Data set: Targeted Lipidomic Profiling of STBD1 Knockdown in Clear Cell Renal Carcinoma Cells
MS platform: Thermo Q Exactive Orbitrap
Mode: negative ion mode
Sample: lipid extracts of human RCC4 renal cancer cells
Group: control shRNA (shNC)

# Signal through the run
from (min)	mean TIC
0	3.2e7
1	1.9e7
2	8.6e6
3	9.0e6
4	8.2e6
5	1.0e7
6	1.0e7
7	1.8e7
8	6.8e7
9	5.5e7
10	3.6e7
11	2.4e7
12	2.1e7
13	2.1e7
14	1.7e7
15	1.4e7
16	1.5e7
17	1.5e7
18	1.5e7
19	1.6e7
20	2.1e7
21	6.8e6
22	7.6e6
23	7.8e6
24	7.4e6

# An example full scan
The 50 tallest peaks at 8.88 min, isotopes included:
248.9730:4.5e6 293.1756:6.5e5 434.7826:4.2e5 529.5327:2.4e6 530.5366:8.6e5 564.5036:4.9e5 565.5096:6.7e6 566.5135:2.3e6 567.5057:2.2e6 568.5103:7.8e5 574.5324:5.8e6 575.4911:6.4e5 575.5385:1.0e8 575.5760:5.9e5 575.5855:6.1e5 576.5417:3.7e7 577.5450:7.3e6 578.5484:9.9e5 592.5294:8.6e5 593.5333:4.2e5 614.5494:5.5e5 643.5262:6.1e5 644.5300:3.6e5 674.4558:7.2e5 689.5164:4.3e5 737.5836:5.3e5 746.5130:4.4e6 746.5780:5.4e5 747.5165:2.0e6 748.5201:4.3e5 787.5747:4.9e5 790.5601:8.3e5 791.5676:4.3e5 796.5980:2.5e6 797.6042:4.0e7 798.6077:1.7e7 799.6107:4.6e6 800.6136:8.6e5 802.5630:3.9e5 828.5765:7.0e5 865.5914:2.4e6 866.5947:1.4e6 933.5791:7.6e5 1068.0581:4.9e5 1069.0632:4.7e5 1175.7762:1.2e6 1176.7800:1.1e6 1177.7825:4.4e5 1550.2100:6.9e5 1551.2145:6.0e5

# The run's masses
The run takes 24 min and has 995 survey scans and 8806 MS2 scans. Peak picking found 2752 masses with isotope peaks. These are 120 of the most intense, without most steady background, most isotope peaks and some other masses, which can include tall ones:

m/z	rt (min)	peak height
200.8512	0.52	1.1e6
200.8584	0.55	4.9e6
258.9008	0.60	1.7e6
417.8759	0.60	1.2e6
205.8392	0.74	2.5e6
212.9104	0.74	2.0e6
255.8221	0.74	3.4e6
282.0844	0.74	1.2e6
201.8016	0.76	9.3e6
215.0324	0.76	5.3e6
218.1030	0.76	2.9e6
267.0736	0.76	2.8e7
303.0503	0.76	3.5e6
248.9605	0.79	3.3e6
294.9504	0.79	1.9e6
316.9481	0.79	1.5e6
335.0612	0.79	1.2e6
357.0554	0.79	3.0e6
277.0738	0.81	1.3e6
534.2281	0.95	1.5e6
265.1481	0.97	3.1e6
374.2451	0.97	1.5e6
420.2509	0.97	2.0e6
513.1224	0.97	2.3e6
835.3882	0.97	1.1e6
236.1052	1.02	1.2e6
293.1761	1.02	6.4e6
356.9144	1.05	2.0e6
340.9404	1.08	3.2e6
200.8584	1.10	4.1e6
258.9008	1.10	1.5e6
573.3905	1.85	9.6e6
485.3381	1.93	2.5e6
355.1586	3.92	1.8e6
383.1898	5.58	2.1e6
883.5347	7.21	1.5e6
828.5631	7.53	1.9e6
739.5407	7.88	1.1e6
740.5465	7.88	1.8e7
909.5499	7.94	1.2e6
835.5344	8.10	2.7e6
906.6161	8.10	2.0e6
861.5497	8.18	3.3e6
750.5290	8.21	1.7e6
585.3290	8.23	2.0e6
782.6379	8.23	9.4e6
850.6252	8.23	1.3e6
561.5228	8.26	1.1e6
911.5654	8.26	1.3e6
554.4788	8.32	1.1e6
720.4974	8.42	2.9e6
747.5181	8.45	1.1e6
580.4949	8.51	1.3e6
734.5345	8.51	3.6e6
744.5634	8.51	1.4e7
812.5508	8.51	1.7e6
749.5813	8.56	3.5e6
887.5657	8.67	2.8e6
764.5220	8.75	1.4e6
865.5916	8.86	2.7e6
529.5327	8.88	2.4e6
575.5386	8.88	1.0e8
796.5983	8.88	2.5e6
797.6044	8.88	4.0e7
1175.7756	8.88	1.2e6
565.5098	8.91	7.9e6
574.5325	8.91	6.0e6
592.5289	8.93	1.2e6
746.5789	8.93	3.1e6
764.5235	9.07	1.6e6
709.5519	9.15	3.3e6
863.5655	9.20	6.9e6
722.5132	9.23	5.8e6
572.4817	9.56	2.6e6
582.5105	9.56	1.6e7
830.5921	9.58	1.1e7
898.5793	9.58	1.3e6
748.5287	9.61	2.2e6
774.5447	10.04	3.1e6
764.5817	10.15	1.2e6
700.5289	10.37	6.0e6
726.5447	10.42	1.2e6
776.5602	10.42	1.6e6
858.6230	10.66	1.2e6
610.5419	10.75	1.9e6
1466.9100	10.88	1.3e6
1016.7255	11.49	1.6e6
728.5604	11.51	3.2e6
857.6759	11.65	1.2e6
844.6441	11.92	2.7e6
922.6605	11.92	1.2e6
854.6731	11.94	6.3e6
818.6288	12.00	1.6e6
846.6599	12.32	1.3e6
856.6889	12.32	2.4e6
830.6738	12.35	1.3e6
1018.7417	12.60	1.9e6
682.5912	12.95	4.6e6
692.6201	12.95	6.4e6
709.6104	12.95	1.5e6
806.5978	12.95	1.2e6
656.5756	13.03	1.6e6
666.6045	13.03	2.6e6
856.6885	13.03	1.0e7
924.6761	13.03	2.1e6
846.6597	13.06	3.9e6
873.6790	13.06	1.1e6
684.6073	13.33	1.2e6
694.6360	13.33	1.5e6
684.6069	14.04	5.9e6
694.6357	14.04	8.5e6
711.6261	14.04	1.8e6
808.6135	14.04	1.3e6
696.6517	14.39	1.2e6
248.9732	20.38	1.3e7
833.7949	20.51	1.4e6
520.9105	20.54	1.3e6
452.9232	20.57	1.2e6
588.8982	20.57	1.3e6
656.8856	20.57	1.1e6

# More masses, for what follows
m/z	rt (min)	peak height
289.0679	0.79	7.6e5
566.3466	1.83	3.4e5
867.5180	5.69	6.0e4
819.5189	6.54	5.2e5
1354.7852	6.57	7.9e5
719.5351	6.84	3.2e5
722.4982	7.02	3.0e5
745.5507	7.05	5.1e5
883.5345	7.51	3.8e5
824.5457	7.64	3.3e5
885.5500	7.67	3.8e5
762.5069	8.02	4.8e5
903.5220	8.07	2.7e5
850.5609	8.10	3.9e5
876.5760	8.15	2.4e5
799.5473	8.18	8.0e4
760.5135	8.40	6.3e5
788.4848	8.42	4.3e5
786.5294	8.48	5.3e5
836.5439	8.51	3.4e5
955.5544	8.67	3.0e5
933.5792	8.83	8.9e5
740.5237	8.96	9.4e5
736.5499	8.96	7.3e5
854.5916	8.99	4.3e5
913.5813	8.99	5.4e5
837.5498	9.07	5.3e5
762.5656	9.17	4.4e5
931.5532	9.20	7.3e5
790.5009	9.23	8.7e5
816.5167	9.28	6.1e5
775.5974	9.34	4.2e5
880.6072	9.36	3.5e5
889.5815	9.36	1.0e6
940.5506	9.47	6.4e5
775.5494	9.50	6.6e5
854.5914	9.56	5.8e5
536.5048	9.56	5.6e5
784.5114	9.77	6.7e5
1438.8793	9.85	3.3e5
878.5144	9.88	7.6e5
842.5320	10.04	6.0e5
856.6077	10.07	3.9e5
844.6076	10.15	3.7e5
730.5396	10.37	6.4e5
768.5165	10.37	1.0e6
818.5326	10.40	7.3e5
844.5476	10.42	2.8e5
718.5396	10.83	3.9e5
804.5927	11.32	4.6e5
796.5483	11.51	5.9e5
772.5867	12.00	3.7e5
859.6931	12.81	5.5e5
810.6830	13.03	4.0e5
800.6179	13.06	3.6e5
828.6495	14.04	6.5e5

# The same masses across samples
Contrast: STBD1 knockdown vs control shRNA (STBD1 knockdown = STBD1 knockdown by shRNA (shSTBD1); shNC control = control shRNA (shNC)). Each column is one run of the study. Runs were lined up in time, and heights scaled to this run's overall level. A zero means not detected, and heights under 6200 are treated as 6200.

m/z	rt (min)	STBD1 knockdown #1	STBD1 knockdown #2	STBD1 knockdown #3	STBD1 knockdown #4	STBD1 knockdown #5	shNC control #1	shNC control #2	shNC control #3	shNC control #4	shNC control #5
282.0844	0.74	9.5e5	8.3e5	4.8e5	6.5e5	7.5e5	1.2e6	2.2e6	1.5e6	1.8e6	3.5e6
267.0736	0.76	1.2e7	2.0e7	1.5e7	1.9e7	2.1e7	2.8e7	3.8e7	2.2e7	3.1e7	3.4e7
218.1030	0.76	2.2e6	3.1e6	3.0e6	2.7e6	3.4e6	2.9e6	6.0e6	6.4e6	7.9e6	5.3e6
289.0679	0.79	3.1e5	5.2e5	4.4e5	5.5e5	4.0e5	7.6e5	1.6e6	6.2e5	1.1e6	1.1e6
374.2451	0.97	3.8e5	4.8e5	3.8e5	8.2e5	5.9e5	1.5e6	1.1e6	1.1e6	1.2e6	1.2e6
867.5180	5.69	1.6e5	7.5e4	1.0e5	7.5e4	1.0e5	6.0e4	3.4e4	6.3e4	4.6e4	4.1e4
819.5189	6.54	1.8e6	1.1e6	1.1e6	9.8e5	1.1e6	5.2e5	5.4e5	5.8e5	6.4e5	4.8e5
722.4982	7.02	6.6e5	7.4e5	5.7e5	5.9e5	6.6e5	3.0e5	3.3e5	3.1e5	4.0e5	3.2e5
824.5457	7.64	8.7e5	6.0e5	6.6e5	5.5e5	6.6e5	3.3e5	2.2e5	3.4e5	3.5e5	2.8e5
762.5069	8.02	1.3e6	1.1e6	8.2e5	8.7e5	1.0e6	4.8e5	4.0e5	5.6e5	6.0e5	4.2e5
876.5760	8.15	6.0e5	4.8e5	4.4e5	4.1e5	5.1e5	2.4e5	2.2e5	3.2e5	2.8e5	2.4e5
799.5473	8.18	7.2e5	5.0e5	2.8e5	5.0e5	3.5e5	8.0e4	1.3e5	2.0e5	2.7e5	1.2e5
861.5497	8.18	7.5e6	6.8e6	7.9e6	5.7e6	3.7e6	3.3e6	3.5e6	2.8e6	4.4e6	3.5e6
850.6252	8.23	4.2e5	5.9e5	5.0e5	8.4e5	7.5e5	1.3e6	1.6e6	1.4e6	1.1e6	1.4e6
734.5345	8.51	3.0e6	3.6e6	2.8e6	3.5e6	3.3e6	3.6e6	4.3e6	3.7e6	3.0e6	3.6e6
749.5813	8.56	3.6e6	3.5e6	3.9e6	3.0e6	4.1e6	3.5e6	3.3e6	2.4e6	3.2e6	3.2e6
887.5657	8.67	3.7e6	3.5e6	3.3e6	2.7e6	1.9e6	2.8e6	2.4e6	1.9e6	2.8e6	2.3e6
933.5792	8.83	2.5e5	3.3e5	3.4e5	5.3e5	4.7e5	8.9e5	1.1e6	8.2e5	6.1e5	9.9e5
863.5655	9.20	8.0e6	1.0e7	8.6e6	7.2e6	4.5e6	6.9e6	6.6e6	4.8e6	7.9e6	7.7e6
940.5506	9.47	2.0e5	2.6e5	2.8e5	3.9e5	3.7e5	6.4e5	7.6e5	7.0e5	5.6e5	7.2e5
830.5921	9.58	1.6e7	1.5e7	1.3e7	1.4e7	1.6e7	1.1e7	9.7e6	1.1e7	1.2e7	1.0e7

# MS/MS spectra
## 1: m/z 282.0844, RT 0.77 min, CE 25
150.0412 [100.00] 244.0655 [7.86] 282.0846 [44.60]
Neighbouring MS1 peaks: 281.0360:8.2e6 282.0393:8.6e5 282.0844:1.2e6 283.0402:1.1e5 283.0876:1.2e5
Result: [M-H]- of C10H13N5O5; a weak lead is Guanosine, Nc1nc2c(ncn2C2OC(CO)C(O)C2O)c(=O)[nH]1 or something close to it. A better scan would help confirm this. (p = 0.60).
Structure candidates for C10H13N5O5 [M-H]-, most likely first:
Guanosine, Nc1nc2c(ncn2C2OC(CO)C(O)C2O)c(=O)[nH]1 0.21
Crotonoside, Nc1nc(O)nc2c1ncn2C1OC(CO)C(O)C1O 0.10
Nc1nc2c(ncn2C2(O)COC(CO)C2O)c(=O)[nH]1 0.03
not listed 0.66

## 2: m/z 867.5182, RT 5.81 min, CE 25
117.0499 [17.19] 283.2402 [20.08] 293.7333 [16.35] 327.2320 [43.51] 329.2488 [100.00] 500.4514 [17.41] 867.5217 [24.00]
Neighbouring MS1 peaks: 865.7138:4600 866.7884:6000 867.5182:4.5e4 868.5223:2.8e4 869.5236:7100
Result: C50H76O10P-; most likely C50H77O10P as [M-H]-. No structure assigned. (p = 0.96).
Peak assignments:
327.2320: C22H31O2-
329.2488: C22H33O2-
867.5217: C50H76O10P- precursor

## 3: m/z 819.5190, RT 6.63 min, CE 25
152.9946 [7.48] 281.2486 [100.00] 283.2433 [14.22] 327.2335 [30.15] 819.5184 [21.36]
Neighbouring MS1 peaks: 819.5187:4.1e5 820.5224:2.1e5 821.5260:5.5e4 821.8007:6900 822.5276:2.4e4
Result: [M-H]- of PG 18:1_22:6, C46H77O10P (rule-based lipid annotation). Double-bond positions are not determined.
Peak assignments:
281.2486: C18H33O2-
283.2433: C21H31-
327.2335: C22H31O2-
819.5184: C46H76O10P- precursor

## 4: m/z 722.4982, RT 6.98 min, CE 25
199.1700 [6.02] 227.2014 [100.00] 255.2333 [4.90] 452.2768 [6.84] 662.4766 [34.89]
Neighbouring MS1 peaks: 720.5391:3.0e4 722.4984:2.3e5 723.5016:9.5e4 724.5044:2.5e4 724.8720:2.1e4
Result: [M+HCOO]- of PC 14:0_14:0, C36H72NO8P (rule-based lipid annotation). Branching and the place of the chain on the backbone are not determined.
Peak assignments:
199.1700: C12H23O2-
227.2014: C14H27O2-
255.2333: C16H31O2-
452.2768: C21H43NO7P-
662.4766: C35H69NO8P- (C2H4O2 lost)

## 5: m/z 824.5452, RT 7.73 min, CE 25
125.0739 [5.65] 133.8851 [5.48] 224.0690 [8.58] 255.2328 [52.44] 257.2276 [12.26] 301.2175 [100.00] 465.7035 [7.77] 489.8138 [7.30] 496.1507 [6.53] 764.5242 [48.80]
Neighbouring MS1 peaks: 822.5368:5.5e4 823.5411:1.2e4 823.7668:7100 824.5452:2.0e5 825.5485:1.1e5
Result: phosphatidylcholine; PC 16:0_20:5; C44H78NO8P; [M+HCOO]-. Double-bond positions are not determined.
Peak assignments:
224.0690: C7H15NO5P-
255.2328: C16H31O2-
257.2276: C19H29-
301.2175: C20H29O2-
764.5242: C43H75NO8P- (C2H4O2 lost)

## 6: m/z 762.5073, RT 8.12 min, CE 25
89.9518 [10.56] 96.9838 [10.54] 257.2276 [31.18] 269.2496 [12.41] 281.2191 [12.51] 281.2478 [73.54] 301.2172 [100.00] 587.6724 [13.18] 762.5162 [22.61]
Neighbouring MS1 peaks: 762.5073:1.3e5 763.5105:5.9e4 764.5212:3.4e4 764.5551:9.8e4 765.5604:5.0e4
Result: C43H73NO8P-; most likely C43H74NO8P as [M-H]-. No structure assigned. (p = 0.96). Class: Glycerophospholipids.
Peak assignments:
257.2276: C19H29-
281.2478: C18H33O2-
301.2172: C20H29O2-
762.5162: C43H73NO8P- precursor

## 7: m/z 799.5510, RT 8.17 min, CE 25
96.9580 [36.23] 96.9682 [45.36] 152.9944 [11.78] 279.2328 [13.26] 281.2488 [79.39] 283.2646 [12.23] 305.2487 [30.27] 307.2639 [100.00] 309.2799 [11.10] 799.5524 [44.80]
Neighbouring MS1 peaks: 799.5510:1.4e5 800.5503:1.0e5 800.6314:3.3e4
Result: phosphatidylglycerol (or its isomer BMP); PG 18:1_20:2; C44H81O10P; [M-H]-.
Peak assignments:
279.2328: C18H31O2-
281.2488: C18H33O2-
283.2646: C18H35O2-
305.2487: C20H33O2-
307.2639: C20H35O2-
309.2799: C20H37O2-
799.5524: C44H80O10P- precursor

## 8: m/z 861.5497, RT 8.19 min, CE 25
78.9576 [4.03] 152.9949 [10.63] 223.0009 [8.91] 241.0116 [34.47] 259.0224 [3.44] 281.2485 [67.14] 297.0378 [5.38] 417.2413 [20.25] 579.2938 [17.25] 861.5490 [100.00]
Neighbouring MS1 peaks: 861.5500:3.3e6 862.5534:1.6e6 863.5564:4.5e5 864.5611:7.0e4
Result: [M-H]- of PI 18:1_18:1, C45H83O13P (rule-based lipid annotation). Double-bond positions are not determined.
Peak assignments:
152.9949: C3H6O5P-
223.0009: C6H8O7P-
241.0116: C6H10O8P-
259.0224: C6H12O9P-
281.2485: C18H33O2-
297.0378: C9H14O9P-
417.2413: C21H38O6P-
579.2938: C27H48O11P-
861.5490: C45H82O13P- precursor

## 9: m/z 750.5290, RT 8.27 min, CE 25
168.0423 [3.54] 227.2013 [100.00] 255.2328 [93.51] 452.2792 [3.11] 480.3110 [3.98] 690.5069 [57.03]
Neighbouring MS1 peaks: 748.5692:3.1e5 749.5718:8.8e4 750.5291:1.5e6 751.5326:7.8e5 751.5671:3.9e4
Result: Level 3: PC 14:0_16:0 | C38H76NO8P | [M+HCOO]-. Branching and the place of the chain on the backbone are not determined.
Peak assignments:
227.2013: C14H27O2-
255.2328: C16H31O2-
690.5069: C37H73NO8P- (C2H4O2 lost)

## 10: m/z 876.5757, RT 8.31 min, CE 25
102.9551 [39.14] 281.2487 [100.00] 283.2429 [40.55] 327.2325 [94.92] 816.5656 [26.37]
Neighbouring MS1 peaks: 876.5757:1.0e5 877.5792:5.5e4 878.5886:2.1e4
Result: C49H83NO10P-; most likely C48H82NO8P as [M+HCOO]-. No structure assigned. (p = 0.92).
Peak assignments:
281.2487: C18H33O2-
283.2429: C21H31-
327.2325: C22H31O2-
816.5656: C48H81O8P-•

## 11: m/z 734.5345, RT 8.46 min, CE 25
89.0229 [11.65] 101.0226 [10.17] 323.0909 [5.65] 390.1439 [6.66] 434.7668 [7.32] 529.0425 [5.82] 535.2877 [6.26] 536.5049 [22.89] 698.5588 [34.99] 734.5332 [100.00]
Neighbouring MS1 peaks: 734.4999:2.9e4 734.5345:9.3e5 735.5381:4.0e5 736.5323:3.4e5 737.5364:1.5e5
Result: Likely the lipid HexCer 34:1;O2 (C40H77NO8, [M+Cl]-). (p = 0.71).
Peak assignments:
323.0909: C13H20ClO7-
390.1439: C18H27ClO7-•
536.5049: C34H66NO3-
698.5588: C40H76NO8- (HCl lost)
734.5332: C40H77ClNO8- precursor

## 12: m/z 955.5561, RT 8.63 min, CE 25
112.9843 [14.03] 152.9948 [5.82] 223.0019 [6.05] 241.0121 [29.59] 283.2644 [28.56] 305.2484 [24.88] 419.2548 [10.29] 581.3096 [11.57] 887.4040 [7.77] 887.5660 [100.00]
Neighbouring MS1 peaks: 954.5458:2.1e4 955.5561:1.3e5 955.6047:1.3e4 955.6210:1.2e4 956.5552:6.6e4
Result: Likely the lipid PI 38:3 (C47H85O13P, [M-H+HCOONa]-). Another ion of the same compound would help confirm this. (p = 0.81).
Peak assignments:
283.2644: C18H35O2-
305.2484: C20H33O2-
419.2548: C19H41NaO6P-
581.3096: C27H50O11P-
887.5660: C47H84O13P- (CHNaO2 lost)

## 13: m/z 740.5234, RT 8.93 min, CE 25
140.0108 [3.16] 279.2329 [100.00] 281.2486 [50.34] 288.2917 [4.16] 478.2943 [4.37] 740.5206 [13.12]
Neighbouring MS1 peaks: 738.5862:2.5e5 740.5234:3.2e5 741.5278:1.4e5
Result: Fragments are those of a phosphatidylethanolamine. Mass fits PE 18:1_18:2, C41H76NO8P, as [M-H]-.
Peak assignments:
279.2329: C18H31O2-
281.2486: C18H33O2-
478.2943: C23H45NO7P-
740.5206: C41H75NO8P- precursor

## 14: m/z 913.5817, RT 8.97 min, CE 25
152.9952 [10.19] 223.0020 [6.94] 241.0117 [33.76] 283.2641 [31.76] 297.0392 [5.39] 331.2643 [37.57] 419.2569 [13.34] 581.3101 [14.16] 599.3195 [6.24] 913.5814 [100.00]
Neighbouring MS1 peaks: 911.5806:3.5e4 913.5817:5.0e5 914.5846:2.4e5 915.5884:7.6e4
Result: PI 18:0_22:4, C49H87O13P, [M-H]-; phosphatidylinositol by its class-specific fragments. Double-bond positions are not determined.
Peak assignments:
152.9952: C3H6O5P-
223.0020: C6H8O7P-
241.0117: C6H10O8P-
283.2641: C18H35O2-
331.2643: C22H35O2-
419.2569: C21H40O6P-
581.3101: C27H50O11P-
599.3195: C27H52O12P-
913.5814: C49H86O13P- precursor

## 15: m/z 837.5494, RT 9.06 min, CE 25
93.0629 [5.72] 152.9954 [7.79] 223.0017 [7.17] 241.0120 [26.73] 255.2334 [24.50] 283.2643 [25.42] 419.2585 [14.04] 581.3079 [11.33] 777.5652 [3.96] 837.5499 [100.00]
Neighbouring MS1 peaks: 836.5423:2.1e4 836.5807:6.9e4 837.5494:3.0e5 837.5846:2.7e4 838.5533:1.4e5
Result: Lipid: PI 16:0_18:0 (C43H83O13P, [M-H]-).
Peak assignments:
152.9954: C3H6O5P-
223.0017: C6H8O7P-
241.0120: C6H10O8P-
255.2334: C16H31O2-
283.2643: C18H35O2-
419.2585: C28H35O3-
581.3079: C27H50O11P-
837.5499: C43H82O13P- precursor

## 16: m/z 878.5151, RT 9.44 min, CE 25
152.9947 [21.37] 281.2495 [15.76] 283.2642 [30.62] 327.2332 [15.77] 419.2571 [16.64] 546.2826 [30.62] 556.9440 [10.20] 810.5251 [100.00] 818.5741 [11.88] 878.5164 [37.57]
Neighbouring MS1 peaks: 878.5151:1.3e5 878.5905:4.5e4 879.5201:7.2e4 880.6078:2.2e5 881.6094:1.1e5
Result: A weak lead: PE 38:5, C43H76NO8P, [M+CF3COO]-. Another ion of the same compound would help confirm this. (p = 0.61).
Peak assignments:
281.2495: C18H33O2-
283.2642: C18H35O2-
878.5164: C45H76F3NO10P- precursor

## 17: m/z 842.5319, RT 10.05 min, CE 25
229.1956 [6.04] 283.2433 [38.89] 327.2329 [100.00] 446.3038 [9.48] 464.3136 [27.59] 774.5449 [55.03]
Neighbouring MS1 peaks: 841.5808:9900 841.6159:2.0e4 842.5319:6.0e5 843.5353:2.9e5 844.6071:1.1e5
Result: Likely the lipid PE O-40:7 (C45H78NO7P, [M-H+HCOONa]-). Another ion of the same compound would help confirm this. (p = 0.81).
Peak assignments:
229.1956: C17H25-
283.2433: C21H31-
327.2329: C22H31O2-
774.5449: C45H77NO7P- (CHNaO2 lost)

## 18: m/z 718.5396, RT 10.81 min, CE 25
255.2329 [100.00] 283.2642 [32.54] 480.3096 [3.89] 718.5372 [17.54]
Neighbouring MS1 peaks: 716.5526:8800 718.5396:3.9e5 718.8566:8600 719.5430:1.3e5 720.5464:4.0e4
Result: Lipid: PE 16:0_18:0 (C39H78NO8P, [M-H]-). Branching and the place of the chain on the backbone are not determined.
Peak assignments:
255.2329: C16H31O2-
283.2642: C18H35O2-
718.5372: C39H77NO8P- precursor

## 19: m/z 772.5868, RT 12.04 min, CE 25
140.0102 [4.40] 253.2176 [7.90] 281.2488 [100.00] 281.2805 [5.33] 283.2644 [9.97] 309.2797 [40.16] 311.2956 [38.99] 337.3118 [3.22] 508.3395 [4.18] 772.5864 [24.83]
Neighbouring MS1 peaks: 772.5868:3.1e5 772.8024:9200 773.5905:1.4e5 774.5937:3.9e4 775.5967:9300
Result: Lipid PE 38:1 (C43H84NO8P, [M-H]-); chains and positions are not fixed. (p = 0.98).
Peak assignments:
253.2176: C16H29O2-
281.2488: C18H33O2-
283.2644: C18H35O2-
309.2797: C20H37O2-
311.2956: C20H39O2-
508.3395: C25H51NO7P-
772.5864: C43H83NO8P- precursor

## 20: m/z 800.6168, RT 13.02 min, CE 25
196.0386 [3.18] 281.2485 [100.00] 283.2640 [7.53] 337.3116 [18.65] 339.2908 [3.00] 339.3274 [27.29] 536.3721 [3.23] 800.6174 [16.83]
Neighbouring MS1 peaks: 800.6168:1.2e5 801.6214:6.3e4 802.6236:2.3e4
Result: Level 3: PE 18:1_22:0 | C45H88NO8P | [M-H]-.
Peak assignments:
281.2485: C18H33O2-
283.2640: C18H35O2-
337.3116: C22H41O2-
339.3274: C22H43O2-
800.6174: C45H87NO8P- precursor

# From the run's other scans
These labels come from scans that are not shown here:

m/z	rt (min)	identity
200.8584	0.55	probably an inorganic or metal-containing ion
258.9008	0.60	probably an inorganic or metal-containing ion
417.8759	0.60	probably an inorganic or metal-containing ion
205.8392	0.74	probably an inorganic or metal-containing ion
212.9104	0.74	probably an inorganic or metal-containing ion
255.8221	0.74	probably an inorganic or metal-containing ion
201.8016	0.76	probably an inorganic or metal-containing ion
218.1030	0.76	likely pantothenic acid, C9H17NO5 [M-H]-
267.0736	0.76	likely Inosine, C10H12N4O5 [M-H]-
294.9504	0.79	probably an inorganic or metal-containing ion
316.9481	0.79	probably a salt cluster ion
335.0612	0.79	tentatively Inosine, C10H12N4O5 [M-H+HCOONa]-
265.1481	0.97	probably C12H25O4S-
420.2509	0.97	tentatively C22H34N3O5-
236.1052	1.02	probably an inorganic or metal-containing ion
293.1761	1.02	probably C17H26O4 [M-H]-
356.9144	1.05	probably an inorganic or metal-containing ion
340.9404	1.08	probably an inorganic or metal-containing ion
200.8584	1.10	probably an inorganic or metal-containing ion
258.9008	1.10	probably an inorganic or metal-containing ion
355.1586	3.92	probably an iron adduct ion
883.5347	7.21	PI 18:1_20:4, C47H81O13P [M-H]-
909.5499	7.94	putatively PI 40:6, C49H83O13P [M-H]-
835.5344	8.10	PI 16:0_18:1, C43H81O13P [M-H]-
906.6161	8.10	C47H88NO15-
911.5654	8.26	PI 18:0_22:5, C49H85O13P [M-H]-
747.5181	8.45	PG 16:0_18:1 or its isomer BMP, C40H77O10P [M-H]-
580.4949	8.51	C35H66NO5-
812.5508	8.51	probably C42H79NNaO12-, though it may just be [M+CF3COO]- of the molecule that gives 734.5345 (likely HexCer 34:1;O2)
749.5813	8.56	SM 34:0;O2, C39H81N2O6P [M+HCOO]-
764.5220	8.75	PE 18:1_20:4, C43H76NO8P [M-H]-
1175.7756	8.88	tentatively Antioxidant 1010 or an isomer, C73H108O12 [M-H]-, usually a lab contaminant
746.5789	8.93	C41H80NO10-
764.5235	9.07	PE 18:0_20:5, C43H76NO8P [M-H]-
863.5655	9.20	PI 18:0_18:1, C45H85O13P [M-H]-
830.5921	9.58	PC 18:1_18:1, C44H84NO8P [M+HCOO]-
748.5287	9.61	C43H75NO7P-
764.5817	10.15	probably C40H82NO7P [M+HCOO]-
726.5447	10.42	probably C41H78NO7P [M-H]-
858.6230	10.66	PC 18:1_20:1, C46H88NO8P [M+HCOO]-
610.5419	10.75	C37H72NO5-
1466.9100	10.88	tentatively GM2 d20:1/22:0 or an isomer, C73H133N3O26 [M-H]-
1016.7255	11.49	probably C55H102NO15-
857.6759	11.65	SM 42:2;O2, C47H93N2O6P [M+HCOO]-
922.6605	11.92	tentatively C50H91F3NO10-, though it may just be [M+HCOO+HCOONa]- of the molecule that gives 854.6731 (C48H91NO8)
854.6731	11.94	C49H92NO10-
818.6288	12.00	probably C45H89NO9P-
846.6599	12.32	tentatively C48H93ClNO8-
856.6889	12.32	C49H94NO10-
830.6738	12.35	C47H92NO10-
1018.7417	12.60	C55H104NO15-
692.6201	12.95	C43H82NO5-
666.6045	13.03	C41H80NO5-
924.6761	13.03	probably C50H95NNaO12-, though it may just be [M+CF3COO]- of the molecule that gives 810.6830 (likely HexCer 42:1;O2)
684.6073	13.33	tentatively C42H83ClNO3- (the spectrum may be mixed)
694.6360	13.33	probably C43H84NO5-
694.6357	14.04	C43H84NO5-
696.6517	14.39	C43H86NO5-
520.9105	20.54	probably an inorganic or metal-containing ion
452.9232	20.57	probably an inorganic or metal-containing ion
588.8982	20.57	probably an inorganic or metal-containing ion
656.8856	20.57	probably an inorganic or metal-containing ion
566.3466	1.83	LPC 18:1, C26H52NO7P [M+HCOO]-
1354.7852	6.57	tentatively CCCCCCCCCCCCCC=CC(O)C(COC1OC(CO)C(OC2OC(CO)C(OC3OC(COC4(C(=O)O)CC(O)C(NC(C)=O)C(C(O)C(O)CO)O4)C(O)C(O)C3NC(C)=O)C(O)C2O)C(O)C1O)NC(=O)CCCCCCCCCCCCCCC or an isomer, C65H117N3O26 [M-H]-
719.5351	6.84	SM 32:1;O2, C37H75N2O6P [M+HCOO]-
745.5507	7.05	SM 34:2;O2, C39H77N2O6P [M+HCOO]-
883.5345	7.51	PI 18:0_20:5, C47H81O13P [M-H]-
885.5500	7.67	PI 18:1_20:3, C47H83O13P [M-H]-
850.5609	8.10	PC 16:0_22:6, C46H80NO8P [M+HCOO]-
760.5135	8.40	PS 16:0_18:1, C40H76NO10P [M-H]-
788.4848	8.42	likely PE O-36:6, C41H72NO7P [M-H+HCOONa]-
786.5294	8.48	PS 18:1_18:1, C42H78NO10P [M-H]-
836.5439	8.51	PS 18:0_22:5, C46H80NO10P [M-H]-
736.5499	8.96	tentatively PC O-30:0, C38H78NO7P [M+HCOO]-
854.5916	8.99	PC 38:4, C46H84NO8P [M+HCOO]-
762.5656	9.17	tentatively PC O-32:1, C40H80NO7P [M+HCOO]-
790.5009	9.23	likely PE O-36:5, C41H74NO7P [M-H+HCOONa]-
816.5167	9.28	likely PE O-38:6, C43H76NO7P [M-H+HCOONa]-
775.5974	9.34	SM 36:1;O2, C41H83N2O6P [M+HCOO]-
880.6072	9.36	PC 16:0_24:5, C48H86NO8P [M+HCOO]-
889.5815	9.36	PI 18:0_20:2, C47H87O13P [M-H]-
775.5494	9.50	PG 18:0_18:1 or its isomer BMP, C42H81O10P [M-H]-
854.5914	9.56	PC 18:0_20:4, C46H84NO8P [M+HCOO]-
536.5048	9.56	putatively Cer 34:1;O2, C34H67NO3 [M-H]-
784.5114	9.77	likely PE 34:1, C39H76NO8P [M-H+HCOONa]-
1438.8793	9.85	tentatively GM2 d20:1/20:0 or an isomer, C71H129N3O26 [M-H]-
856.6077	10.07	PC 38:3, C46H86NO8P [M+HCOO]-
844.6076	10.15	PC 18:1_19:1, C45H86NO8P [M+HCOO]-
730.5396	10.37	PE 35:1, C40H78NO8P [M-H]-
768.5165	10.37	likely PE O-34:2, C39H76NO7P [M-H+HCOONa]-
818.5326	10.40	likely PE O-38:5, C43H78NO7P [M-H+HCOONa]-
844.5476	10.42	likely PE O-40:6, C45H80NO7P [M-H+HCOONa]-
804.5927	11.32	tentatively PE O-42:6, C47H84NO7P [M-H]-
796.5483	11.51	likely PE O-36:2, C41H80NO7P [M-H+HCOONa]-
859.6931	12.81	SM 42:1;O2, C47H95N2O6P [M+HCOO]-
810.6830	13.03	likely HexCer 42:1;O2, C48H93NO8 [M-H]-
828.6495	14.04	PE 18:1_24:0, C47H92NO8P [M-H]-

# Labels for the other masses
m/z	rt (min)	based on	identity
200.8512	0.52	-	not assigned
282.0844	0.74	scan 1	tentatively Guanosine or an isomer, C10H13N5O5 [M-H]-
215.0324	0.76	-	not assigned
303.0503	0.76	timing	probably [M+Cl]- of the molecule that gives 267.0736 (likely Inosine)
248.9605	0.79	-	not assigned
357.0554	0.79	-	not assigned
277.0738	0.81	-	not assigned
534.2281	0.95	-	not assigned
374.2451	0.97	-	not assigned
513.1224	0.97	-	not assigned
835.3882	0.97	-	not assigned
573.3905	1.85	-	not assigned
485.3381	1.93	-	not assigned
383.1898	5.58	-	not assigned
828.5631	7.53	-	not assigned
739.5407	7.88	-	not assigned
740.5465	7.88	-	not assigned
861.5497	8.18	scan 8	PI 18:1_18:1, C45H83O13P [M-H]-
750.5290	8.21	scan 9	PC 14:0_16:0, C38H76NO8P [M+HCOO]-
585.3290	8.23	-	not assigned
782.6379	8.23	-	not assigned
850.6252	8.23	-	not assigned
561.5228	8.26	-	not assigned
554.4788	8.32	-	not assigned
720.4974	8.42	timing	probably [M-H]- of the molecule that gives 788.4848 (likely PE O-36:6)
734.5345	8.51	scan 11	likely HexCer 34:1;O2, C40H77NO8 [M+Cl]-
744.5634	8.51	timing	probably [M+HCOO]- of the molecule that gives 734.5345 (likely HexCer 34:1;O2)
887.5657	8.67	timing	probably [M-H]- of the molecule that gives 955.5544 (likely PI 38:3)
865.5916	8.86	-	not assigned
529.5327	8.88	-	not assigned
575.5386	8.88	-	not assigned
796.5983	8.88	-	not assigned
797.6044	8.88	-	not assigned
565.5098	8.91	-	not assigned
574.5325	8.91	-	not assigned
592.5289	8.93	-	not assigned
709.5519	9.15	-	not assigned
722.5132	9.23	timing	probably [M-H]- of the molecule that gives 790.5009 (likely PE O-36:5)
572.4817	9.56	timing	probably [M+Cl]- of the molecule that gives 536.5048 (putatively Cer 34:1;O2)
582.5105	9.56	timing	probably [M+HCOO]- of the molecule that gives 536.5048 (putatively Cer 34:1;O2)
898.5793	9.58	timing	probably [M+HCOO+HCOONa]- of the molecule that gives 830.5921 (PC 18:1_18:1)
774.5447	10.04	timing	probably [M-H]- of the molecule that gives 842.5320 (likely PE O-40:7)
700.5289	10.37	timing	probably [M-H]- of the molecule that gives 768.5165 (likely PE O-34:2)
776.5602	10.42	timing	probably [M-H]- of the molecule that gives 844.5476 (likely PE O-40:6)
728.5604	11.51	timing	probably [M-H]- of the molecule that gives 796.5483 (likely PE O-36:2)
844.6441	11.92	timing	probably [M+Cl]- of the molecule that gives 854.6731 (C48H91NO8)
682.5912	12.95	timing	probably [M+Cl]- of the molecule that gives 692.6201 (C42H81NO3)
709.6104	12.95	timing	probably [M+NO3]- of the molecule that gives 692.6201 (C42H81NO3)
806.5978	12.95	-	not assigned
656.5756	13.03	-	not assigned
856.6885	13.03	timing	probably [M+HCOO]- of the molecule that gives 810.6830 (likely HexCer 42:1;O2)
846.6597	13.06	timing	probably [M+Cl]- of the molecule that gives 810.6830 (likely HexCer 42:1;O2)
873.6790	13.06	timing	probably [M+NO3]- of the molecule that gives 810.6830 (likely HexCer 42:1;O2)
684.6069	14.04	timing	probably [M+Cl]- of the molecule that gives 694.6357 (C42H83NO3)
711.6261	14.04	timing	probably [M+NO3]- of the molecule that gives 694.6357 (C42H83NO3)
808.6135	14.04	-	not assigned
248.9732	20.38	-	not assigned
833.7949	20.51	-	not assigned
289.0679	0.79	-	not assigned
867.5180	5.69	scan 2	probably C50H77O10P [M-H]-
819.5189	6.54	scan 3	PG 18:1_22:6 or its isomer BMP, C46H77O10P [M-H]-
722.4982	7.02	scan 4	PC 14:0_14:0, C36H72NO8P [M+HCOO]-
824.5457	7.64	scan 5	PC 16:0_20:5, C44H78NO8P [M+HCOO]-
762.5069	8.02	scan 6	probably C43H74NO8P [M-H]-
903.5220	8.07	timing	probably [M-H+HCOONa]- of the molecule that gives 835.5344 (PI 16:0_18:1)
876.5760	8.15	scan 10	probably C48H82NO8P [M+HCOO]-
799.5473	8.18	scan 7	PG 18:1_20:2 or its isomer BMP, C44H81O10P [M-H]-
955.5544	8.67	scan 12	likely PI 38:3, C47H85O13P [M-H+HCOONa]-
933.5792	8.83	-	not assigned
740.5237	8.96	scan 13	PE 18:1_18:2, C41H76NO8P [M-H]-
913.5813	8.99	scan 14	PI 18:0_22:4, C49H87O13P [M-H]-
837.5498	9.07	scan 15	PI 16:0_18:0, C43H83O13P [M-H]-
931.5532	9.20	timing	probably [M-H+HCOONa]- of the molecule that gives 863.5655 (PI 18:0_18:1)
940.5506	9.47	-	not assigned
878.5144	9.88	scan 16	tentatively PE 38:5, C43H76NO8P [M+CF3COO]-
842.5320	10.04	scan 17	likely PE O-40:7, C45H78NO7P [M-H+HCOONa]-
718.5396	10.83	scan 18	PE 16:0_18:0, C39H78NO8P [M-H]-
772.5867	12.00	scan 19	PE 38:1, C43H84NO8P [M-H]-
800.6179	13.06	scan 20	PE 18:1_22:0, C45H88NO8P [M-H]-

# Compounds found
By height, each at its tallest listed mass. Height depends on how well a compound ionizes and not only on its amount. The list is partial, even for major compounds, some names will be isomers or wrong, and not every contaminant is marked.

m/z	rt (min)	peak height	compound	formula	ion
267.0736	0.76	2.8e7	likely Inosine	C10H12N4O5	[M-H]-
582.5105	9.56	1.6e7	putatively Cer 34:1;O2	C34H67NO3	probably [M+HCOO]-
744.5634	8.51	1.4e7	likely HexCer 34:1;O2	C40H77NO8	probably [M+HCOO]-
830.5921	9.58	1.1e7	PC 18:1_18:1	C44H84NO8P	[M+HCOO]-
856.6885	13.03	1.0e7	likely HexCer 42:1;O2	C48H93NO8	probably [M+HCOO]-
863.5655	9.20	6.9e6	PI 18:0_18:1	C45H85O13P	[M-H]-
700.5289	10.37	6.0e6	likely PE O-34:2	C39H76NO7P	probably [M-H]-
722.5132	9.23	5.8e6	likely PE O-36:5	C41H74NO7P	probably [M-H]-
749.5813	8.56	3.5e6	SM 34:0;O2	C39H81N2O6P	[M+HCOO]-
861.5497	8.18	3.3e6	PI 18:1_18:1	C45H83O13P	[M-H]-
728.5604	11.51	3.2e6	likely PE O-36:2	C41H80NO7P	probably [M-H]-
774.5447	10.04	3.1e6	likely PE O-40:7	C45H78NO7P	probably [M-H]-
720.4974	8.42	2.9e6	likely PE O-36:6	C41H72NO7P	probably [M-H]-
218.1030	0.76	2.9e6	likely pantothenic acid	C9H17NO5	[M-H]-
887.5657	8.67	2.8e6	likely PI 38:3	C47H85O13P	probably [M-H]-
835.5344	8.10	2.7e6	PI 16:0_18:1	C43H81O13P	[M-H]-
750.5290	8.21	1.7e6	PC 14:0_16:0	C38H76NO8P	[M+HCOO]-
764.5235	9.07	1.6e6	PE 18:0_20:5	C43H76NO8P	[M-H]-
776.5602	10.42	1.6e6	likely PE O-40:6	C45H80NO7P	probably [M-H]-
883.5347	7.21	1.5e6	PI 18:1_20:4	C47H81O13P	[M-H]-
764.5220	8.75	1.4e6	PE 18:1_20:4	C43H76NO8P	[M-H]-
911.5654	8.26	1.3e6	PI 18:0_22:5	C49H85O13P	[M-H]-
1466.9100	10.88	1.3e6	tentatively GM2 d20:1/22:0 or an isomer	C73H133N3O26	[M-H]-
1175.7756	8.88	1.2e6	tentatively Antioxidant 1010 or an isomer, usually a lab contaminant	C73H108O12	[M-H]-
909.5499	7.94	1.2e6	putatively PI 40:6	C49H83O13P	[M-H]-
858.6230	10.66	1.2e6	PC 18:1_20:1	C46H88NO8P	[M+HCOO]-
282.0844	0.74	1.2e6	tentatively Guanosine or an isomer	C10H13N5O5	[M-H]-
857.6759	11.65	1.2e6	SM 42:2;O2	C47H93N2O6P	[M+HCOO]-
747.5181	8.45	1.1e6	PG 16:0_18:1 or its isomer BMP	C40H77O10P	[M-H]-
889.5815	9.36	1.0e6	PI 18:0_20:2	C47H87O13P	[M-H]-
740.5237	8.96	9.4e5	PE 18:1_18:2	C41H76NO8P	[M-H]-
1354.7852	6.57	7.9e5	tentatively CCCCCCCCCCCCCC=CC(O)C(COC1OC(CO)C(OC2OC(CO)C(OC3OC(COC4(C(=O)O)CC(O)C(NC(C)=O)C(C(O)C(O)CO)O4)C(O)C(O)C3NC(C)=O)C(O)C2O)C(O)C1O)NC(=O)CCCCCCCCCCCCCCC or an isomer	C65H117N3O26	[M-H]-
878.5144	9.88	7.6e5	tentatively PE 38:5	C43H76NO8P	[M+CF3COO]-
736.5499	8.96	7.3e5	tentatively PC O-30:0	C38H78NO7P	[M+HCOO]-
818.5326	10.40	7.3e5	likely PE O-38:5	C43H78NO7P	[M-H+HCOONa]-
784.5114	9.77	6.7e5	likely PE 34:1	C39H76NO8P	[M-H+HCOONa]-
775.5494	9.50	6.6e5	PG 18:0_18:1 or its isomer BMP	C42H81O10P	[M-H]-
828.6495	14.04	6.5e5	PE 18:1_24:0	C47H92NO8P	[M-H]-
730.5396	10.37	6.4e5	PE 35:1	C40H78NO8P	[M-H]-
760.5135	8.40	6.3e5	PS 16:0_18:1	C40H76NO10P	[M-H]-
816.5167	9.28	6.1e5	likely PE O-38:6	C43H76NO7P	[M-H+HCOONa]-
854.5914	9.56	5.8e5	PC 18:0_20:4	C46H84NO8P	[M+HCOO]-
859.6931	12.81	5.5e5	SM 42:1;O2	C47H95N2O6P	[M+HCOO]-
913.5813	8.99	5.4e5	PI 18:0_22:4	C49H87O13P	[M-H]-
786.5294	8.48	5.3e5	PS 18:1_18:1	C42H78NO10P	[M-H]-
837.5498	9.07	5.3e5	PI 16:0_18:0	C43H83O13P	[M-H]-
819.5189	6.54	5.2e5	PG 18:1_22:6 or its isomer BMP	C46H77O10P	[M-H]-
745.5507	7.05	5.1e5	SM 34:2;O2	C39H77N2O6P	[M+HCOO]-
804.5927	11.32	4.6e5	tentatively PE O-42:6	C47H84NO7P	[M-H]-
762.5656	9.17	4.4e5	tentatively PC O-32:1	C40H80NO7P	[M+HCOO]-
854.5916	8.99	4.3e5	PC 38:4	C46H84NO8P	[M+HCOO]-
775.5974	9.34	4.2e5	SM 36:1;O2	C41H83N2O6P	[M+HCOO]-
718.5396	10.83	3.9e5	PE 16:0_18:0	C39H78NO8P	[M-H]-
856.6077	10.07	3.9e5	PC 38:3	C46H86NO8P	[M+HCOO]-
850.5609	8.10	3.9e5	PC 16:0_22:6	C46H80NO8P	[M+HCOO]-
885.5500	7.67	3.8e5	PI 18:1_20:3	C47H83O13P	[M-H]-
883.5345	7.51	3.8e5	PI 18:0_20:5	C47H81O13P	[M-H]-
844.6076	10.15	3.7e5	PC 18:1_19:1	C45H86NO8P	[M+HCOO]-
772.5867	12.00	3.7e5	PE 38:1	C43H84NO8P	[M-H]-
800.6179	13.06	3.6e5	PE 18:1_22:0	C45H88NO8P	[M-H]-
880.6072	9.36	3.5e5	PC 16:0_24:5	C48H86NO8P	[M+HCOO]-
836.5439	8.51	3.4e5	PS 18:0_22:5	C46H80NO10P	[M-H]-
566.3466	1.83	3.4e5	LPC 18:1	C26H52NO7P	[M+HCOO]-
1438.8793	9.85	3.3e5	tentatively GM2 d20:1/20:0 or an isomer	C71H129N3O26	[M-H]-
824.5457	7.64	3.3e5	PC 16:0_20:5	C44H78NO8P	[M+HCOO]-
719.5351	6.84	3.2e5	SM 32:1;O2	C37H75N2O6P	[M+HCOO]-
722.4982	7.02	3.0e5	PC 14:0_14:0	C36H72NO8P	[M+HCOO]-

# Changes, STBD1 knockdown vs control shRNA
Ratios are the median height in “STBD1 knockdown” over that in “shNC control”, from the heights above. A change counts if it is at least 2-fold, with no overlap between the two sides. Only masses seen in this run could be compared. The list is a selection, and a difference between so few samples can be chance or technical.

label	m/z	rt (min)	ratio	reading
PG 18:1_20:2 or its isomer BMP, C44H81O10P [M-H]-	799.5473	8.18	3.8	higher in STBD1 knockdown
probably C50H77O10P [M-H]-	867.5180	5.69	2.2	higher in STBD1 knockdown
probably C43H74NO8P [M-H]-	762.5069	8.02	2.1	higher in STBD1 knockdown
PC 14:0_14:0, C36H72NO8P [M+HCOO]-	722.4982	7.02	2.1	higher in STBD1 knockdown
PG 18:1_22:6 or its isomer BMP, C46H77O10P [M-H]-	819.5189	6.54	2.04	higher in STBD1 knockdown
PC 16:0_20:5, C44H78NO8P [M+HCOO]-	824.5457	7.64	2	higher in STBD1 knockdown
probably C48H82NO8P [M+HCOO]-	876.5760	8.15	2	higher in STBD1 knockdown
PI 18:1_18:1, C45H83O13P [M-H]-	861.5497	8.18	1.9	no clear change
probably [M-H]- of the molecule that gives 955.5544 (likely PI 38:3)	887.5657	8.67	1.4	no clear change
PC 18:1_18:1, C44H84NO8P [M+HCOO]-	830.5921	9.58	1.4	no clear change
PI 18:0_18:1, C45H85O13P [M-H]-	863.5655	9.20	1.2	no clear change
SM 34:0;O2, C39H81N2O6P [M+HCOO]-	749.5813	8.56	1.1	no clear change
likely HexCer 34:1;O2, C40H77NO8 [M+Cl]-	734.5345	8.51	0.92	no clear change
likely Inosine, C10H12N4O5 [M-H]-	267.0736	0.76	0.61	no clear change
likely pantothenic acid, C9H17NO5 [M-H]-	218.1030	0.76	0.5	no clear change
not assigned	850.6252	8.23	0.42	lower in STBD1 knockdown
tentatively Guanosine or an isomer, C10H13N5O5 [M-H]-	282.0844	0.74	0.42	lower in STBD1 knockdown
not assigned	374.2451	0.97	0.4	lower in STBD1 knockdown
not assigned	289.0679	0.79	0.4	lower in STBD1 knockdown
not assigned	940.5506	9.47	0.4	lower in STBD1 knockdown
not assigned	933.5792	8.83	0.38	lower in STBD1 knockdown

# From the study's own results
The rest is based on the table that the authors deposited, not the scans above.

== Membrane lipids of human RCC4 clear cell renal carcinoma cells carrying a control shRNA (negative-ion lipidomics) (rows 1–359 of 718) ==

RCC4 is a human clear cell renal cell carcinoma line. Like this tumour type in general, it stores abundant glycogen and lipid droplets. These cells stably express a non-targeting control shRNA and serve as the reference for knockdown of STBD1, a glycogen-binding protein and selective glycophagy receptor. Lipids were extracted from washed cell pellets and measured by targeted reversed-phase LC-MS in negative ion mode.

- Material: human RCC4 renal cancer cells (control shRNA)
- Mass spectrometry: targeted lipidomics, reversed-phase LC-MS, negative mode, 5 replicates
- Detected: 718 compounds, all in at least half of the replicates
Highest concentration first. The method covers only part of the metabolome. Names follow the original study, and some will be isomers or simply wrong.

- PC 16:0_18:1
- PC 18:1_18:1
- PE 18:1_18:1
- PE 18:0_18:1
- HexCer 38:2;O2
- PI 18:0_20:4
- PC 18:0_18:1
- PI 18:0_18:1
- Cer 18:1;O2/16:0
- Cer 34:1;O;O
- PS 18:0_18:1
- HexCer 34:1;O2
- PC 18:1_14:0
- PI 18:1_18:1
- HexCer 18:1;O2/16:0
- SM 34:1;O2
- PC 15:0_18:2
- HexCer 18:1;O2/24:0
- PC 16:1_18:1
- PI 16:0_18:1
- PC O-14:1_20:4
- Cer 18:1;O2/24:0
- PC O-16:0_18:1
- PC 18:1_18:2
- Cer 42:2;O2
- PC 16:0_20:4
- SM 36:1;O3
- PC 16:0_16:1
- PC 16:0_16:0
- Cer 18:1;O2/24:1
- PC O-18:0_20:1
- PE O-16:1_18:1
- PI 18:0_20:3
- PE O-34:2
- PE O-16:1_20:4
- SM 34:0;O2
- PC 14:0_16:0
- PS 38:3
- HexCer 18:2;O2/24:0
- PE O-18:1_20:4
- Cer 18:0;O2/16:0
- PE 16:0_18:1
- PE 18:0_20:4
- CL 78:7
- PC O-18:0_18:1
- PE O-18:1_18:1
- PC O-14:1_20:5
- PC O-16:0_16:0
- HexCer 36:4;O2
- PI 18:1_20:4
- PE O-16:1_22:6
- PC 18:1_20:1
- PA 18:0_16:0
- HexCer 42:0;O2
- PC 16:0_18:0
- PE O-18:1_22:6
- PI 18:1_20:2
- PC O-34:5
- PE O-18:1_20:5
- Hex2Cer 31:1;O2
- PI 18:0_22:5
- PS 18:1_18:1
- PC 16:0_18:3
- PE 18:1_18:2
- PS 18:0_18:0
- PE O-16:1_20:5
- PC 17:0_18:1
- HexCer 18:1;O2/22:0
- PC 17:1_18:1
- Cer 18:1;O2/22:0
- SM 42:2;O2
- PI 18:0_22:6
- PC 17:1_16:0
- PS 16:0_18:1
- PG 16:0_18:1
- PC 16:1_14:0
- PC 15:0_18:3
- HexCer 15:0;O2/19:0
- PE 18:0_22:6
- SM 42:1;O2
- PC O-18:0_16:0
- CL 19:1_22:6_22:4_22:3
- PG 18:1_18:1
- PC 34:0
- SM 34:2;O2
- Cer 37:2;O2;O
- PC O-18:1_18:1
- PE O-18:2_18:1
- Cer 18:1;O2/18:0
- PS O-38:4
- PC O-16:0_16:1
- Cer 19:1;O/17:0;O
- PS 18:0_20:4
- PI 18:0_20:5
- PS 16:0_20:3
- Cer 18:2;O2/16:0
- PI 18:0_20:1
- PC 18:1_20:4
- PC O-38:8
- PE 18:0_20:5
- PE O-16:0_18:1
- CL 78:9
- PE O-18:0_18:1
- HexCer 42:1;O2
- PC O-16:0_14:0
- PC 16:1_18:2
- PS 18:0_22:6
- Cer 17:0;O/25:0;O
- PI 16:0_16:0
- PE 16:1_18:1
- PC O-16:1_18:1
- PC 19:1_18:1
- PS 40:6
- Cer 18:0;O2/24:1
- PG 18:1_22:6
- PI 18:0_20:2
- PE O-18:1_22:5
- PI 18:0_16:0
- PI 18:0_22:4
- PS 18:1_22:0
- PE 20:1_18:1
- PS 20:0_18:1
- LPI 18:0
- PC 40:1
- PC 18:0_20:4
- PE O-18:2_22:6
- Hex2Cer 18:1;O2/24:1
- PI 16:1_18:1
- PC 18:1_20:3
- GM2 42:1;O2
- PS 18:1_24:0
- PI 18:1_20:3
- CerG3GNAc1 40:6;O
- Cer 18:1;O2/14:0
- PE O-18:1_20:3
- HexCer 40:0;O2
- PC 18:1_20:0
- PG 18:0_18:1
- PE O-16:1_20:3
- PC O-16:0_20:4
- HexCer 18:1;O2/18:0
- PE O-16:1_22:4
- PC O-16:1_16:0
- PS 18:0_20:3
- Cer 18:2;O2/24:1
- CL 82:9
- PS 18:0_22:5
- PE 18:0_22:5
- CerP 41:2;O3
- PC O-14:1_18:2
- PC O-18:1_16:1
- PC 16:0_20:5
- PE 18:1_24:0
- PI 16:0_20:4
- GM3 42:1;O2
- PC 16:1_22:0
- PS 18:1_22:1
- PS 20:1_18:1
- PE 18:1_22:6
- SM 36:1;O2
- PE 16:0_18:2
- LPC 16:0
- PI 17:0_18:1
- GM2 d34:1
- PC O-18:1_20:4
- PS O-36:3
- PC 18:1_20:2
- PI 16:0_20:3
- LPC 18:0
- PC 14:0_14:0
- SM 40:1;O2
- PC 18:1_22:5
- PC O-14:1_16:1
- PE 18:0_20:1
- GM2 42:2;O2
- Hex2Cer 35:2;O2
- PC O-18:0_20:4
- PC 18:0_22:5
- SM 32:1;O2
- PE 17:0_18:1
- PS O-38:3
- PI 18:0_22:2
- PC 16:0_17:0
- PE O-16:1_22:5
- GM3 34:1;O2
- Cer 40:0;O;O
- CL 20:5_20:0_20:1_15:0
- Cer 40:0;O2
- LPC 18:1
- PE 18:1_22:1
- PE O-16:1_18:2
- PE O-18:2_22:5
- PC 15:0_20:4
- PC 15:0_20:3
- PE 16:0_16:1
- PC 18:1_22:6
- PC 17:0_20:3
- CL 73:1
- PE 16:0_22:6
- PC 15:0_16:0
- PC O-18:2_18:1
- PE 18:1_22:0
- PC 18:0_22:6
- PI 19:1_18:1
- Cer 17:1;O2/16:0
- PC 16:0_22:6
- Cer 15:0;O2/21:0
- Cer 18:1;O2/20:0
- GM3 d42:2
- Cer 36:0;O2
- SM 42:3;O2
- Hex3Cer 18:1;O2/24:1
- CerP 41:3;O3
- PE 16:0_20:4
- PS 40:7
- PC 17:1_20:4
- PC O-18:0_20:3
- PI 18:1_22:5
- CL 18:1_16:1_18:1_18:1
- PC 18:1_22:1
- PE O-16:1_16:1
- PS 42:8
- PI 19:1_18:0
- PC 16:1_16:1
- HexCer 18:1;O2/23:0
- PI 18:0_18:0
- PI 40:3
- PC 20:1_22:5
- HexCer 18:1;O2/20:0
- PS 20:2_20:2
- SM 33:1;O2
- PE 17:1_18:1
- HexCer 44:1;O2
- HexCer 36:0;O2
- PI 18:1_22:6
- PE O-18:1_20:1
- PC 18:0_18:0
- PE 18:0_16:0
- PS 18:1_24:1
- PI 16:0_16:1
- PE 18:0_20:3
- Hex2Cer 40:1;O2
- PG 22:6_22:6
- PC 20:2_18:2
- CL 78:11
- PC O-16:0_20:5
- HexCer 16:1;O2/22:5
- CL 77:4
- PE 19:1_18:1
- PI 18:0_22:3
- LPE O-16:1
- PS O-40:6
- LPE 18:1
- HexCer 18:2;O2/24:1
- CL 18:2_18:1_18:1_18:1
- PI 18:0_22:1
- HexCer 18:1;O2/26:1
- SM 36:0;O2
- PC O-18:0_22:6
- PI 17:1_18:1
- Cer 18:1;O2/26:1
- PS 38:5
- PC 20:1_22:4
- PE O-18:1_16:0
- Cer 35:1;O;O
- PC 18:1_24:1
- Cer 35:1;O2
- PS 36:4
- PG 16:0_22:6
- PE O-18:0_16:0
- PE 18:1_24:1
- HexCer 42:1;O3
- Cer 18:2;O2/18:0
- LPE O-18:1
- PE 38:1
- PA 22:0_22:6
- PI 19:0_20:4
- Cer 18:1;O2/26:0
- LPS 18:0
- PS 20:3_22:6
- PC 16:0_20:2
- PC 18:1_24:0
- Hex2Cer 42:1;O2
- PE 18:1_22:5
- CL 18:1_18:1_18:1_18:1
- PI 18:0_18:2
- Cer 18:2;O2/22:0
- PS 20:2_20:3
- PS 42:7
- PC 20:2_20:3
- HexCer 32:1;O2
- PE O-18:2_20:1
- PE 18:1_20:3
- PG 16:1_18:1
- PG 18:1_18:2
- PC 19:1_18:0
- PG 18:1_22:5
- CL 18:2_18:1_18:1_18:2
- PC 18:1_18:3
- PS 40:3
- PC 16:0_24:1
- PI 18:1_20:5
- CL 18:1_16:0_16:0_18:1
- LPI 18:1
- GM2 d40:1
- PS 18:0_18:2
- CL 18:2_18:1_16:1_18:1
- LPE 18:0
- PC 26:0_18:1
- Cer 34:0;O;O
- PC 20:1_20:3
- PS 18:0_16:0
- PE 16:0_16:0
- PE O-18:0_20:1
- Cer 20:0;O2/12:0
- SM 40:0;O2
- PE O-16:1_16:0
- Cer 18:1;O2/23:1
- SM 32:0;O2
- PC O-40:7
- HexCer 38:0;O2
- PE 16:0_20:5
- CL 74:9
- PS 20:3_20:3
- PG 18:0_22:6
- Cer 42:1;O3
- PI 19:1_20:4
- PC 18:1_22:2
- CerP 39:2;O3
- SM 36:2;O2
- PG 18:0_16:0
- PI 17:0_20:3
- CerP 41:1;O2;O
- PS 40:8
- GD1a 39:5;O
- PE 22:1_20:4
- CL 79:2
- HexCer 34:1;O2;O
- PC 19:1_18:2
- PG 18:1_20:2
- PC 26:1_18:1
- PS 42:3
- PE O-18:1_22:4
- PC O-18:0_22:5
- GM3 d40:1
- PE 18:0_22:4
- PS 36:2
- PC O-16:1_16:1
- PC O-16:1_20:4
- CL 66:8
- PC 17:1_14:0
- PC 33:5
- PC 18:0_20:3
- HexCer 18:1;O2/22:1
- CL 18:1_16:0_18:1_18:1
- Cer 16:1;O3/18:0
- PC 15:0_16:1
- HexCer 35:1;O2
- Cer 38:0;O2

The list is led by phosphatidylcholines with oleate and palmitate chains, PC 16:0_18:1 and PC 18:1_18:1, followed by oleate-rich phosphatidylethanolamines and the arachidonate-containing PI 18:0_20:4. Hexosylceramides and ceramides are unusually prominent, with HexCer 38:2;O2 and Cer 18:1;O2/16:0 among the top ten. Neutral storage lipids such as triacylglycerols are not covered by this negative-ion panel, so lipid droplet contents are not represented.